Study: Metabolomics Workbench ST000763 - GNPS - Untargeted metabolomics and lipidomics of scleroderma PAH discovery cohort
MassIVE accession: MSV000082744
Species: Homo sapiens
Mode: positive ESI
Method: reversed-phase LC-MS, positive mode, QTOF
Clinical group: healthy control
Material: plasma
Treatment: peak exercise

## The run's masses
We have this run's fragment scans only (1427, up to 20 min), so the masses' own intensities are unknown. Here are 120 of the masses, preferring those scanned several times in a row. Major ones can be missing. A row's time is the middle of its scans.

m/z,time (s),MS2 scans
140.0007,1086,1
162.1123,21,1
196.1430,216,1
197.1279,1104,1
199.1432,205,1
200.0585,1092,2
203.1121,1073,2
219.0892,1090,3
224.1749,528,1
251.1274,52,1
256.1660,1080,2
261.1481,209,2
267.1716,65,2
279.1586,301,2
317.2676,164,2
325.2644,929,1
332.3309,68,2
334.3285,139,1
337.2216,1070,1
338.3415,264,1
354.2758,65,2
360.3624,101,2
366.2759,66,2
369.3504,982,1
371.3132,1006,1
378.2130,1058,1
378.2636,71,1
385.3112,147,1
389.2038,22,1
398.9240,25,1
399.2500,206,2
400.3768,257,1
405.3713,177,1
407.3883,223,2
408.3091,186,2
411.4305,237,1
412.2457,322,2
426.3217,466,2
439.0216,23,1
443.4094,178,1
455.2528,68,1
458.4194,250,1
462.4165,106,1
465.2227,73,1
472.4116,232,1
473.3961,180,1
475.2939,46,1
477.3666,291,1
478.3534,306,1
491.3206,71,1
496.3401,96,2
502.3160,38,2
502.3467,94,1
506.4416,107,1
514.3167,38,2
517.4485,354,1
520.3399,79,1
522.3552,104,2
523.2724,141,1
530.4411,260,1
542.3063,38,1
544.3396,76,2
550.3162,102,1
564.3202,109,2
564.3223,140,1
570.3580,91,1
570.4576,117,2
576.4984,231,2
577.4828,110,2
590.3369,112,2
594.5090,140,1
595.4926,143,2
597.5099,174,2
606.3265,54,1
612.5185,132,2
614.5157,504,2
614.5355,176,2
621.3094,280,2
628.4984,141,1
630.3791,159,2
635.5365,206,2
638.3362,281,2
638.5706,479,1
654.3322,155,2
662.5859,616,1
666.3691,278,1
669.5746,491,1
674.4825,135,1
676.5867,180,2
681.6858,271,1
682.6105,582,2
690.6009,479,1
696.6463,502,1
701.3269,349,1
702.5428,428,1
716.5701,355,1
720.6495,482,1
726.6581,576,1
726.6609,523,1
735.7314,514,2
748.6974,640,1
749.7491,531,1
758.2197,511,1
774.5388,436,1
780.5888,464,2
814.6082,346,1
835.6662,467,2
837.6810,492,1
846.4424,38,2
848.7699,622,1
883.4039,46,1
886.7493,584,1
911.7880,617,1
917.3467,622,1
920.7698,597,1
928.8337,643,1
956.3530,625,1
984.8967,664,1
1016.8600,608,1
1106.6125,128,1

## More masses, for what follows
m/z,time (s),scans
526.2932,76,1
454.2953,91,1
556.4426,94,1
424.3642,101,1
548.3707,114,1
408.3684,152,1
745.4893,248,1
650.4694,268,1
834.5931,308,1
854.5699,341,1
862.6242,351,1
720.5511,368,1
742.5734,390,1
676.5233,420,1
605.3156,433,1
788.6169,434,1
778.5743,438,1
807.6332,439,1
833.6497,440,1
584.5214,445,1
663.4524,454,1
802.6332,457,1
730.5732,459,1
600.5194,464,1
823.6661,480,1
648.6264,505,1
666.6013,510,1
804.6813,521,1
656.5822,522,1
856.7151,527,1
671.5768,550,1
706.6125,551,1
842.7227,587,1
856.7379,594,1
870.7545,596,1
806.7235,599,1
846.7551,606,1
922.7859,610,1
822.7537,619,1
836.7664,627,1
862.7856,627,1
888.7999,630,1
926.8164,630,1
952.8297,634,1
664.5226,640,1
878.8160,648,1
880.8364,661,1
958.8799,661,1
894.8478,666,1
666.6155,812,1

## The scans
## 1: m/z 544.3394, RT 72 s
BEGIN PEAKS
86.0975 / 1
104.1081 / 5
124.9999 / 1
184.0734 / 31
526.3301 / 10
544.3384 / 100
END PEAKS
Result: lysophosphatidylcholine; LPC 20:4; C28H50NO7P; [M+H]+. The chain is known only by its carbons and double bonds.
Peak formulas, by exact mass: m/z 544.3384 precursor; m/z 526.3301 C28H49NO6P+; m/z 184.0734 C5H15NO4P+; m/z 124.9999 C2H6O4P+; m/z 104.1081 C5H14NO+

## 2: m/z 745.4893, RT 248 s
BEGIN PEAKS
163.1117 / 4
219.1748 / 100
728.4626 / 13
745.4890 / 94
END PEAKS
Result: [M+NH4]+ of C44H61N3O6; best candidate, uncertain: CC(C)(C)c1cc(Cn2c(=O)n(Cc3cc(C(C)(C)C)c(O)c(C(C)(C)C)c3)c(=O)n(Cc3cc(C(C)(C)C)c(O)c(C(C)(C)C)c3)c2=O)ccc1O. Confidence 0.67.
Peak formulas, by exact mass: m/z 745.4890 precursor; m/z 728.4626 C44H62N3O6+; m/z 219.1748 C15H23O+; m/z 163.1117 C11H15O+
Ranked candidates for C44H61N3O6 [M+NH4]+: CC(C)(C)c1cc(Cn2c(=O)n(Cc3cc(C(C)(C)C)c(O)c(C(C)(C)C)c3)c(=O)n(Cc3cc(C(C)(C)C)c(O)c(C(C)(C)C)c3)c2=O)ccc1O (0.67); none of these (0.33)

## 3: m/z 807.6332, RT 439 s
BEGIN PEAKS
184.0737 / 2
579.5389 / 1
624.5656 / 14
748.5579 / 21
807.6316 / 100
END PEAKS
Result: Lipid SM 40:2;O2 (C45H89N2O6P, [M+Na]+); chains and positions are not fixed. Confidence 0.99.
Peak formulas, by exact mass: m/z 807.6316 precursor; m/z 748.5579 C42H80NNaO6P+

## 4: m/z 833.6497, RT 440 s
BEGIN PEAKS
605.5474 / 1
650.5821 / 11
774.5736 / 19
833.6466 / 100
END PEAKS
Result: Lipid SM 42:3;O2 (C47H91N2O6P, [M+Na]+); chains and positions are not fixed. Confidence 1.00.
Peak formulas, by exact mass: m/z 833.6466 precursor; m/z 774.5736 C44H82NNaO6P+

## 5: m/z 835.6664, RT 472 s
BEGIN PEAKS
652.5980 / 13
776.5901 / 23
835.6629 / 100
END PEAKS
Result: Lipid SM 42:2;O2 (C47H93N2O6P, [M+Na]+); chains and positions are not fixed. Confidence 0.95.
Peak formulas, by exact mass: m/z 835.6629 precursor; m/z 776.5901 C44H84NNaO6P+

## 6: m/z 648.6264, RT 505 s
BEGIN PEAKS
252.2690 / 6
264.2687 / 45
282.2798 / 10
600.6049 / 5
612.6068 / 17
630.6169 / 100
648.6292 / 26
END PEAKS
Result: Fragments are those of a ceramide. Mass fits Cer 18:1;O2/24:1, C42H81NO3, as [M+H]+.
Peak formulas, by exact mass: m/z 648.6292 precursor; m/z 630.6169 C42H80NO2+; m/z 612.6068 C42H78NO+; m/z 600.6049 C41H78NO+; m/z 282.2798 C18H36NO+; m/z 264.2687 C18H34N+; m/z 252.2690 C17H34N+

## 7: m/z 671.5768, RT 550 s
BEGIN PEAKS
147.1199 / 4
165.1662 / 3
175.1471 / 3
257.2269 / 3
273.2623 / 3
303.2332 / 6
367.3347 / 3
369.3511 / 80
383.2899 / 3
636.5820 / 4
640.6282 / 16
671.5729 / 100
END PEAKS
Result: Likely the lipid CE 20:5 (C47H74O2, [M+H]+). Confidence 0.72.
Peak formulas, by exact mass: m/z 671.5729 precursor; m/z 369.3511 C27H45+; m/z 367.3347 C27H43+; m/z 303.2332 C20H31O2+

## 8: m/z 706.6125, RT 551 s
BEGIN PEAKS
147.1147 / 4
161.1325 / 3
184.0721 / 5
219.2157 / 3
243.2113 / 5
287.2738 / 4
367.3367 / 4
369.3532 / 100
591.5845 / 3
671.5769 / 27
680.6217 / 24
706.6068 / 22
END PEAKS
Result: Lipid CE 20:4;O (C47H76O3, [M+NH4]+); chains and positions are not fixed. Confidence 0.95.
Peak formulas, by exact mass: m/z 706.6068 precursor; m/z 671.5769 C47H75O2+; m/z 369.3532 C27H45+; m/z 367.3367 C27H43+; m/z 243.2113 C18H27+

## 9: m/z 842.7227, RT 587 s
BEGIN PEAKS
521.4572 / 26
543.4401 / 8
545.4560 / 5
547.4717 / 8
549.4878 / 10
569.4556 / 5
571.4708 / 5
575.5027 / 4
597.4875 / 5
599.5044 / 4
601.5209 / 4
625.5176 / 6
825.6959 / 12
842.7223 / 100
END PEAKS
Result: Lipid: TG 50:5 (C53H92O6, [M+NH4]+). Only the total of carbons and double bonds is known.
Peak formulas, by exact mass: m/z 842.7223 precursor; m/z 825.6959 C53H93O6+; m/z 625.5176 C41H69O4+; m/z 601.5209 C39H69O4+; m/z 599.5044 C39H67O4+; m/z 597.4875 C39H65O4+; m/z 575.5027 C37H67O4+; m/z 571.4708 C37H63O4+; m/z 569.4556 C37H61O4+; m/z 549.4878 C35H65O4+; m/z 547.4717 C35H63O4+; m/z 545.4560 C35H61O4+; m/z 543.4401 C35H59O4+; m/z 521.4572 C33H61O4+

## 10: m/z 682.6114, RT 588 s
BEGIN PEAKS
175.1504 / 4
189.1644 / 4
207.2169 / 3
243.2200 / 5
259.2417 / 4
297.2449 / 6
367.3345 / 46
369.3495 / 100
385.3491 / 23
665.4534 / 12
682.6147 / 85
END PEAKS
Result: Lipid CE 18:2;O (C45H76O3, [M+NH4]+); chains and positions are not fixed. Confidence 0.91.
Peak formulas, by exact mass: m/z 682.6147 precursor; m/z 385.3491 C27H45O+; m/z 369.3495 C27H45+; m/z 367.3345 C27H43+; m/z 259.2417 C19H31+; m/z 189.1644 C14H21+

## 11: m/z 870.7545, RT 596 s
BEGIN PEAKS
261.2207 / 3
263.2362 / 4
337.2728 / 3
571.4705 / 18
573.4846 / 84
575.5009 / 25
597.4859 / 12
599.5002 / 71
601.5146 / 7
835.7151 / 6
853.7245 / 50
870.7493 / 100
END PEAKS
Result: triacylglycerol; TG 52:5; C55H96O6; [M+NH4]+.
Peak formulas, by exact mass: m/z 870.7493 precursor; m/z 853.7245 C55H97O6+; m/z 835.7151 C55H95O5+; m/z 599.5002 C39H67O4+; m/z 597.4859 C39H65O4+; m/z 575.5009 C37H67O4+; m/z 573.4846 C37H65O4+; m/z 571.4705 C37H63O4+; m/z 263.2362 C18H31O+

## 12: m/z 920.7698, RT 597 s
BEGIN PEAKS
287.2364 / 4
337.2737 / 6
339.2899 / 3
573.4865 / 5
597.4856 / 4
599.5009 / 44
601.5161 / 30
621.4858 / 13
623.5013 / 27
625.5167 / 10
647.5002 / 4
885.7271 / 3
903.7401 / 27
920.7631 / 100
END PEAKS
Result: Lipid: TG 56:8 (C59H98O6, [M+NH4]+). Only the total of carbons and double bonds is known.
Peak formulas, by exact mass: m/z 920.7631 precursor; m/z 903.7401 C59H99O6+; m/z 647.5002 C43H67O4+; m/z 625.5167 C41H69O4+; m/z 623.5013 C41H67O4+; m/z 621.4858 C41H65O4+; m/z 601.5161 C39H69O4+; m/z 599.5009 C39H67O4+; m/z 597.4856 C39H65O4+; m/z 573.4865 C37H65O4+; m/z 339.2899 C21H39O3+; m/z 337.2737 C21H37O3+; m/z 287.2364 C20H31O+

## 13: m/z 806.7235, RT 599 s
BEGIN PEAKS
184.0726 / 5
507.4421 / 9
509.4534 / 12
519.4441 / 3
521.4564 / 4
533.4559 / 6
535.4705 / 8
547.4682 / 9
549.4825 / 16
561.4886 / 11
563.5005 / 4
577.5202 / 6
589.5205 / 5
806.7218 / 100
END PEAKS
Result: [M+NH4]+ of TG 47:2, C50H92O6 (rule-based lipid annotation). Only the total of carbons and double bonds is known.
Peak formulas, by exact mass: m/z 806.7218 precursor; m/z 589.5205 C38H69O4+; m/z 577.5202 C37H69O4+; m/z 563.5005 C36H67O4+; m/z 561.4886 C36H65O4+; m/z 535.4705 C34H63O4+; m/z 533.4559 C34H61O4+; m/z 521.4564 C33H61O4+; m/z 519.4441 C33H59O4+; m/z 509.4534 C32H61O4+; m/z 507.4421 C32H59O4+

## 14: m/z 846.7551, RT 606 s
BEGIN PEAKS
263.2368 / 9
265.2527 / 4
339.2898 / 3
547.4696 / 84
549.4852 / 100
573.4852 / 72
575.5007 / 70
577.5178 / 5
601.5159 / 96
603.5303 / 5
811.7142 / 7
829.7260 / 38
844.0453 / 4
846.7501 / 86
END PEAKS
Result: Lipid: TG 50:3 (C53H96O6, [M+NH4]+).
Peak formulas, by exact mass: m/z 846.7501 precursor; m/z 829.7260 C53H97O6+; m/z 811.7142 C53H95O5+; m/z 601.5159 C39H69O4+; m/z 577.5178 C37H69O4+; m/z 575.5007 C37H67O4+; m/z 573.4852 C37H65O4+; m/z 549.4852 C35H65O4+; m/z 547.4696 C35H63O4+; m/z 263.2368 C18H31O+

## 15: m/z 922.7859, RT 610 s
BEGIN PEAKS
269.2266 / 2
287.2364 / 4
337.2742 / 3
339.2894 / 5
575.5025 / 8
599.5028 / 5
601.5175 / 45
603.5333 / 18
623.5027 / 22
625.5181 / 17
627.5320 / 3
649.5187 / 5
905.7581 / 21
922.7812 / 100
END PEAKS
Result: triacylglycerol; TG 56:7; C59H100O6; [M+NH4]+.
Peak formulas, by exact mass: m/z 922.7812 precursor; m/z 905.7581 C59H101O6+; m/z 649.5187 C43H69O4+; m/z 627.5320 C41H71O4+; m/z 625.5181 C41H69O4+; m/z 623.5027 C41H67O4+; m/z 603.5333 C39H71O4+; m/z 601.5175 C39H69O4+; m/z 599.5028 C39H67O4+; m/z 575.5025 C37H67O4+; m/z 339.2894 C21H39O3+; m/z 337.2742 C21H37O3+; m/z 287.2364 C20H31O+; m/z 269.2266 C20H29+

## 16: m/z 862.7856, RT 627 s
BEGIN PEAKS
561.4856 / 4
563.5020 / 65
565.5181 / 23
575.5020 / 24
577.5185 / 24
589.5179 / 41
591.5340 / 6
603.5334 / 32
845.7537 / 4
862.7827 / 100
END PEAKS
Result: Lipid: TG 51:2 (C54H100O6, [M+NH4]+).
Peak formulas, by exact mass: m/z 862.7827 precursor; m/z 603.5334 C39H71O4+; m/z 591.5340 C38H71O4+; m/z 589.5179 C38H69O4+; m/z 577.5185 C37H69O4+; m/z 575.5020 C37H67O4+; m/z 565.5181 C36H69O4+; m/z 563.5020 C36H67O4+; m/z 561.4856 C36H65O4+

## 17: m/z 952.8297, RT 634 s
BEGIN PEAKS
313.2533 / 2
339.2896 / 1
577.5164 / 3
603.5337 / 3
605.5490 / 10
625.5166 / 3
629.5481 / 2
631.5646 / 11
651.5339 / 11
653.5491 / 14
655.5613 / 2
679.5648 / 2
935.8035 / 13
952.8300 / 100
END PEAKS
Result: [M+NH4]+ of TG 58:6, C61H106O6 (rule-based lipid annotation).
Peak formulas, by exact mass: m/z 952.8300 precursor; m/z 935.8035 C61H107O6+; m/z 679.5648 C45H75O4+; m/z 653.5491 C43H73O4+; m/z 651.5339 C43H71O4+; m/z 631.5646 C41H75O4+; m/z 629.5481 C41H73O4+; m/z 625.5166 C41H69O4+; m/z 605.5490 C39H73O4+; m/z 603.5337 C39H71O4+; m/z 577.5164 C37H69O4+; m/z 339.2896 C21H39O3+; m/z 313.2533 C22H33O+

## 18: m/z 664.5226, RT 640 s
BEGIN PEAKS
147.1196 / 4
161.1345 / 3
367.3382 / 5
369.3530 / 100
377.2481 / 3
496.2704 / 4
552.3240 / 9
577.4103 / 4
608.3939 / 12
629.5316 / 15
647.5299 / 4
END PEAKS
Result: Tentatively the lipid PC O-28:0 (C36H74NO7P, [M+H]+). The call may need more than this one scan. Confidence 0.61.

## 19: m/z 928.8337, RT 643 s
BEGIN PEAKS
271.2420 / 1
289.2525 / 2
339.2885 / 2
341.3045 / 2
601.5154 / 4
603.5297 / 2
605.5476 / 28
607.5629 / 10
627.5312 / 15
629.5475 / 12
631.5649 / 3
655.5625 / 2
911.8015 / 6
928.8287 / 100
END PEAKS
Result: [M+NH4]+ of TG 56:4, C59H106O6 (rule-based lipid annotation). Sum composition; the individual chains are not resolved.
Peak formulas, by exact mass: m/z 928.8287 precursor; m/z 911.8015 C59H107O6+; m/z 655.5625 C43H75O4+; m/z 631.5649 C41H75O4+; m/z 629.5475 C41H73O4+; m/z 627.5312 C41H71O4+; m/z 607.5629 C39H75O4+; m/z 605.5476 C39H73O4+; m/z 601.5154 C39H69O4+; m/z 341.3045 C21H41O3+; m/z 339.2885 C21H39O3+; m/z 289.2525 C20H33O+; m/z 271.2420 C20H31+

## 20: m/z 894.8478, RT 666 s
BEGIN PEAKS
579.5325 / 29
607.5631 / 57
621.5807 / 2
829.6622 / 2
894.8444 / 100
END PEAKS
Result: [M+NH4]+ of TG 53:0, C56H108O6 (rule-based lipid annotation).
Peak formulas, by exact mass: m/z 894.8444 precursor; m/z 607.5631 C39H75O4+; m/z 579.5325 C37H71O4+

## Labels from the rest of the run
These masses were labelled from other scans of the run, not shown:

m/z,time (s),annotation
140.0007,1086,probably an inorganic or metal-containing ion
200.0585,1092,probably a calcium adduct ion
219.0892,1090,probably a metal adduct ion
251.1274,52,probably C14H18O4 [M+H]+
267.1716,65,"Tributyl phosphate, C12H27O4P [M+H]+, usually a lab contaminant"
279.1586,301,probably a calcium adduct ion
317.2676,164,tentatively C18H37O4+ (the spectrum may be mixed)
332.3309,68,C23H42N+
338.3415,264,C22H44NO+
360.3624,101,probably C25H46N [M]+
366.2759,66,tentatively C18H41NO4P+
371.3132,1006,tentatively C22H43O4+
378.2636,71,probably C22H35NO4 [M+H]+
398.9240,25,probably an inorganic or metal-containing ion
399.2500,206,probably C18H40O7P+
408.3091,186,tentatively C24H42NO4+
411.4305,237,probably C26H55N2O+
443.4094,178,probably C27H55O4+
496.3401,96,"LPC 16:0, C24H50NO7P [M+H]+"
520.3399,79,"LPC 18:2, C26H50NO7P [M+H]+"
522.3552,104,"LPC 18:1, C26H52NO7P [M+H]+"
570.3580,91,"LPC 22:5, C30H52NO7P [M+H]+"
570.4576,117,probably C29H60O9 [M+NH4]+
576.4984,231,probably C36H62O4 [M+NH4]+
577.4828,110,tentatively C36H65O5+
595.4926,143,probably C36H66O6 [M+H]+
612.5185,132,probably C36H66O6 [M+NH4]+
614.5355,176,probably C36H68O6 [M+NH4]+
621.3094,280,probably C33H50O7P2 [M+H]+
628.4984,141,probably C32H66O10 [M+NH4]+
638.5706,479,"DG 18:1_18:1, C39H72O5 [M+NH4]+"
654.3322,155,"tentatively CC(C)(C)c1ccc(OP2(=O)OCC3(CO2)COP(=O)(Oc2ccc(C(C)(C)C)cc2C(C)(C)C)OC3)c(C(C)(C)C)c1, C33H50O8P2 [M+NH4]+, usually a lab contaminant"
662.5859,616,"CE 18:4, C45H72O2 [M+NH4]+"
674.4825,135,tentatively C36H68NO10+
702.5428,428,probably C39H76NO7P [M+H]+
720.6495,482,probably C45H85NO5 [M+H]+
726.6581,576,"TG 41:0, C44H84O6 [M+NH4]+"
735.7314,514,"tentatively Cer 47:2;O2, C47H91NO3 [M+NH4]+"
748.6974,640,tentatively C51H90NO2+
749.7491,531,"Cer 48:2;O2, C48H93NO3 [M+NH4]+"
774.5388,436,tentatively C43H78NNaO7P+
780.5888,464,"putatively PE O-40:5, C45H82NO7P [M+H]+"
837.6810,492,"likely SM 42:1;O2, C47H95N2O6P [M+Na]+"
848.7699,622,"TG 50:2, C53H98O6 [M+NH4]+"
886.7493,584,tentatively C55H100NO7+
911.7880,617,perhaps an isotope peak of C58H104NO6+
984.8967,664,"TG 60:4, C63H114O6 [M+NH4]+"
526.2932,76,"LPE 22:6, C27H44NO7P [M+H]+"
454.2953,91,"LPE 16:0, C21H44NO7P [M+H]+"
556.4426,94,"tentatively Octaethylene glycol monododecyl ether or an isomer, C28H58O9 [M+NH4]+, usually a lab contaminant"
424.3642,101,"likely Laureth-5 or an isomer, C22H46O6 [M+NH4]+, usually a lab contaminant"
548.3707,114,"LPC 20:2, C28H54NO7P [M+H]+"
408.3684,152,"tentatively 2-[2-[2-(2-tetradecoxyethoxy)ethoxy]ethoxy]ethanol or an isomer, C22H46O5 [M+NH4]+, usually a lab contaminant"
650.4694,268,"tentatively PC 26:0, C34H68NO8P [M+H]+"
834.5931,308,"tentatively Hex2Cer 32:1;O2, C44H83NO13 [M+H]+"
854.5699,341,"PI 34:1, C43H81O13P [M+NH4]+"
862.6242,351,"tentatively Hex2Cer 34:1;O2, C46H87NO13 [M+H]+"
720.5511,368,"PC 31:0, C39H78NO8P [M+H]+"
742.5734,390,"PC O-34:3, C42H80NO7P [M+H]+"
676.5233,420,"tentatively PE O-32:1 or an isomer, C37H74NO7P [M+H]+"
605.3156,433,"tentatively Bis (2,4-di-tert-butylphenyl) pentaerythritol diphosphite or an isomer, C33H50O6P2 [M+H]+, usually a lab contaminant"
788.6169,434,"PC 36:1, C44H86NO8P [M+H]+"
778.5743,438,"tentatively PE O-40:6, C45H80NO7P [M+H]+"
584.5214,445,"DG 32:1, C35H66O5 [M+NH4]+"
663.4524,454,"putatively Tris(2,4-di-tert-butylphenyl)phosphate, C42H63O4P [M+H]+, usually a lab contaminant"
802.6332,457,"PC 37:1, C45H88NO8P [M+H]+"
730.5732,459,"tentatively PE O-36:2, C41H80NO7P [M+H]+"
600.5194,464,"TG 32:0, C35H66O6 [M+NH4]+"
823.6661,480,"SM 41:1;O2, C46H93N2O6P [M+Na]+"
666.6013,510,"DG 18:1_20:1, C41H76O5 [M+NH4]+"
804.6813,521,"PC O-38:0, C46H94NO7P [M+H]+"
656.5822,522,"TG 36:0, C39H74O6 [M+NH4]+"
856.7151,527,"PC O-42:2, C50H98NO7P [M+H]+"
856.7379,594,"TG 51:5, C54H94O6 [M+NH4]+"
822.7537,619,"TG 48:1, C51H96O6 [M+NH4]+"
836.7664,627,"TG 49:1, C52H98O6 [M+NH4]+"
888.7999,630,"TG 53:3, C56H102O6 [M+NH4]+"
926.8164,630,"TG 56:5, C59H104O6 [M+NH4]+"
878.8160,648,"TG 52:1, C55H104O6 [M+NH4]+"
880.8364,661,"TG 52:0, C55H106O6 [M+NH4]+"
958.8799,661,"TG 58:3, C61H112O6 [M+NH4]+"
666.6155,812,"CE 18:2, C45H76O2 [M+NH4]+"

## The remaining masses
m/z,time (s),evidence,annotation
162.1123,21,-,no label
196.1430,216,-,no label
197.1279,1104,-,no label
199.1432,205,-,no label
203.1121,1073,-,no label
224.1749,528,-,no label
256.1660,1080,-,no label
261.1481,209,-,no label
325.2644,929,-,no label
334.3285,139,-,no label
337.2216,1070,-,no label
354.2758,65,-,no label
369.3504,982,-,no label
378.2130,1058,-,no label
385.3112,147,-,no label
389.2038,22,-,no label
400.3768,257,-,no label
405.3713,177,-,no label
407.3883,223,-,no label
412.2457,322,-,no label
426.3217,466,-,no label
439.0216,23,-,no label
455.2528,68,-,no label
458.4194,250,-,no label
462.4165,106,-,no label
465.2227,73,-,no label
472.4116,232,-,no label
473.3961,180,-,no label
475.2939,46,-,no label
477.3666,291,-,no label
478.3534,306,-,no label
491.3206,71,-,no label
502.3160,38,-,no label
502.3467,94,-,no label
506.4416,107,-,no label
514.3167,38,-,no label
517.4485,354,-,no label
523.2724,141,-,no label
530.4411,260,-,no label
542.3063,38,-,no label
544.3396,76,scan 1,"LPC 20:4, C28H50NO7P [M+H]+"
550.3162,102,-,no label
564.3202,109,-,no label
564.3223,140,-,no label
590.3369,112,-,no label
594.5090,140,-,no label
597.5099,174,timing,probably [M+H]+ of the molecule that gives 614.5355 (C36H68O6)
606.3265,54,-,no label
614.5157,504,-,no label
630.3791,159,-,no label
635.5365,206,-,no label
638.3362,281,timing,probably [M+NH4]+ of the molecule that gives 621.3094 (C33H50O7P2)
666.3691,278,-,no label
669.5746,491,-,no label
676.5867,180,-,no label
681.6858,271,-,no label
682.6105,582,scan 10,"CE 18:2;O, C45H76O3 [M+NH4]+"
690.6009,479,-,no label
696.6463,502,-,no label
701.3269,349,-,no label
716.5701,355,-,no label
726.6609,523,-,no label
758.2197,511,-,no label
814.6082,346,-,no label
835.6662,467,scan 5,"SM 42:2;O2, C47H93N2O6P [M+Na]+"
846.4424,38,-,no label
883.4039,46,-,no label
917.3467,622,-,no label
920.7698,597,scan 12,"TG 56:8, C59H98O6 [M+NH4]+"
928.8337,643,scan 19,"TG 56:4, C59H106O6 [M+NH4]+"
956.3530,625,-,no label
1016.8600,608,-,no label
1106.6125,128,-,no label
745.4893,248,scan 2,"tentatively CC(C)(C)c1cc(Cn2c(=O)n(Cc3cc(C(C)(C)C)c(O)c(C(C)(C)C)c3)c(=O)n(Cc3cc(C(C)(C)C)c(O)c(C(C)(C)C)c3)c2=O)ccc1O, C44H61N3O6 [M+NH4]+, usually a lab contaminant"
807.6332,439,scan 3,"SM 40:2;O2, C45H89N2O6P [M+Na]+"
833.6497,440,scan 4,"SM 42:3;O2, C47H91N2O6P [M+Na]+"
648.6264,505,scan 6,"Cer 18:1;O2/24:1, C42H81NO3 [M+H]+"
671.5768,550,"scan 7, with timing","likely CE 20:5, C47H74O2 [M+H]+, though it may just be [M+H-H2O]+ of the molecule that gives 706.6125 (CE 20:4;O)"
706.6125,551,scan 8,"CE 20:4;O, C47H76O3 [M+NH4]+"
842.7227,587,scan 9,"TG 50:5, C53H92O6 [M+NH4]+"
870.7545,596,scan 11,"TG 52:5, C55H96O6 [M+NH4]+"
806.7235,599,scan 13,"TG 47:2, C50H92O6 [M+NH4]+"
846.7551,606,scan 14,"TG 50:3, C53H96O6 [M+NH4]+"
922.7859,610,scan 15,"TG 56:7, C59H100O6 [M+NH4]+"
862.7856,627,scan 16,"TG 51:2, C54H100O6 [M+NH4]+"
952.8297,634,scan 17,"TG 58:6, C61H106O6 [M+NH4]+"
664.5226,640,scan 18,"tentatively PC O-28:0, C36H74NO7P [M+H]+"
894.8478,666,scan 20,"TG 53:0, C56H108O6 [M+NH4]+"

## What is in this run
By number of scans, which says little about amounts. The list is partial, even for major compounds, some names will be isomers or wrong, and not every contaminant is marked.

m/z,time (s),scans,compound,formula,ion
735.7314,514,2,tentatively Cer 47:2;O2,C47H91NO3,[M+NH4]+
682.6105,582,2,CE 18:2;O,C45H76O3,[M+NH4]+
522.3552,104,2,LPC 18:1,C26H52NO7P,[M+H]+
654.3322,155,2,"tentatively CC(C)(C)c1ccc(OP2(=O)OCC3(CO2)COP(=O)(Oc2ccc(C(C)(C)C)cc2C(C)(C)C)OC3)c(C(C)(C)C)c1, usually a lab contaminant",C33H50O8P2,[M+NH4]+
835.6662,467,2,SM 42:2;O2,C47H93N2O6P,[M+Na]+
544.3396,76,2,LPC 20:4,C28H50NO7P,[M+H]+
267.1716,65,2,"Tributyl phosphate, usually a lab contaminant",C12H27O4P,[M+H]+
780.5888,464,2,putatively PE O-40:5,C45H82NO7P,[M+H]+
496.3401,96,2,LPC 16:0,C24H50NO7P,[M+H]+
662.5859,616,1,CE 18:4,C45H72O2,[M+NH4]+
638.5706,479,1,DG 18:1_18:1,C39H72O5,[M+NH4]+
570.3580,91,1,LPC 22:5,C30H52NO7P,[M+H]+
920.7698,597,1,TG 56:8,C59H98O6,[M+NH4]+
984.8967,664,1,TG 60:4,C63H114O6,[M+NH4]+
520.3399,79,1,LPC 18:2,C26H50NO7P,[M+H]+
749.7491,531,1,Cer 48:2;O2,C48H93NO3,[M+NH4]+
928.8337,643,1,TG 56:4,C59H106O6,[M+NH4]+
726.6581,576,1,TG 41:0,C44H84O6,[M+NH4]+
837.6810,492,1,likely SM 42:1;O2,C47H95N2O6P,[M+Na]+
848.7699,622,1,TG 50:2,C53H98O6,[M+NH4]+
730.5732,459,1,tentatively PE O-36:2,C41H80NO7P,[M+H]+
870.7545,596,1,TG 52:5,C55H96O6,[M+NH4]+
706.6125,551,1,CE 20:4;O,C47H76O3,[M+NH4]+
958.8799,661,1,TG 58:3,C61H112O6,[M+NH4]+
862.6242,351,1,tentatively Hex2Cer 34:1;O2,C46H87NO13,[M+H]+
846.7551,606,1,TG 50:3,C53H96O6,[M+NH4]+
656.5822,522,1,TG 36:0,C39H74O6,[M+NH4]+
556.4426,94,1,"tentatively Octaethylene glycol monododecyl ether or an isomer, usually a lab contaminant",C28H58O9,[M+NH4]+
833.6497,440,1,SM 42:3;O2,C47H91N2O6P,[M+Na]+
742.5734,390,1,PC O-34:3,C42H80NO7P,[M+H]+
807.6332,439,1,SM 40:2;O2,C45H89N2O6P,[M+Na]+
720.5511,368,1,PC 31:0,C39H78NO8P,[M+H]+
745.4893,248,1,"tentatively CC(C)(C)c1cc(Cn2c(=O)n(Cc3cc(C(C)(C)C)c(O)c(C(C)(C)C)c3)c(=O)n(Cc3cc(C(C)(C)C)c(O)c(C(C)(C)C)c3)c2=O)ccc1O, usually a lab contaminant",C44H61N3O6,[M+NH4]+
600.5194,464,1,TG 32:0,C35H66O6,[M+NH4]+
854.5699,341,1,PI 34:1,C43H81O13P,[M+NH4]+
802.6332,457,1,PC 37:1,C45H88NO8P,[M+H]+
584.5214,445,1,DG 32:1,C35H66O5,[M+NH4]+
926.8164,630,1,TG 56:5,C59H104O6,[M+NH4]+
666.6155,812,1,CE 18:2,C45H76O2,[M+NH4]+
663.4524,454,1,"putatively Tris(2,4-di-tert-butylphenyl)phosphate, usually a lab contaminant",C42H63O4P,[M+H]+
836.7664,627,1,TG 49:1,C52H98O6,[M+NH4]+
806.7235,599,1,TG 47:2,C50H92O6,[M+NH4]+
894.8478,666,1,TG 53:0,C56H108O6,[M+NH4]+
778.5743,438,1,tentatively PE O-40:6,C45H80NO7P,[M+H]+
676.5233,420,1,tentatively PE O-32:1 or an isomer,C37H74NO7P,[M+H]+
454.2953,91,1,LPE 16:0,C21H44NO7P,[M+H]+
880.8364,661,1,TG 52:0,C55H106O6,[M+NH4]+
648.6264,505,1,Cer 18:1;O2/24:1,C42H81NO3,[M+H]+
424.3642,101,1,"likely Laureth-5 or an isomer, usually a lab contaminant",C22H46O6,[M+NH4]+
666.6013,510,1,DG 18:1_20:1,C41H76O5,[M+NH4]+
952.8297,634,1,TG 58:6,C61H106O6,[M+NH4]+
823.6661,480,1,SM 41:1;O2,C46H93N2O6P,[M+Na]+
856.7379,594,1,TG 51:5,C54H94O6,[M+NH4]+
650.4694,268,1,tentatively PC 26:0,C34H68NO8P,[M+H]+
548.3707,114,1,LPC 20:2,C28H54NO7P,[M+H]+
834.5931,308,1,tentatively Hex2Cer 32:1;O2,C44H83NO13,[M+H]+
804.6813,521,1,PC O-38:0,C46H94NO7P,[M+H]+
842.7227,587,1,TG 50:5,C53H92O6,[M+NH4]+
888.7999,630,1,TG 53:3,C56H102O6,[M+NH4]+
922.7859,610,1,TG 56:7,C59H100O6,[M+NH4]+
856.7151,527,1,PC O-42:2,C50H98NO7P,[M+H]+
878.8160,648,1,TG 52:1,C55H104O6,[M+NH4]+
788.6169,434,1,PC 36:1,C44H86NO8P,[M+H]+
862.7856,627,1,TG 51:2,C54H100O6,[M+NH4]+
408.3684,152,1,"tentatively 2-[2-[2-(2-tetradecoxyethoxy)ethoxy]ethoxy]ethanol or an isomer, usually a lab contaminant",C22H46O5,[M+NH4]+
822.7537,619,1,TG 48:1,C51H96O6,[M+NH4]+
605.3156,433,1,"tentatively Bis (2,4-di-tert-butylphenyl) pentaerythritol diphosphite or an isomer, usually a lab contaminant",C33H50O6P2,[M+H]+
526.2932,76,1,LPE 22:6,C27H44NO7P,[M+H]+
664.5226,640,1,tentatively PC O-28:0,C36H74NO7P,[M+H]+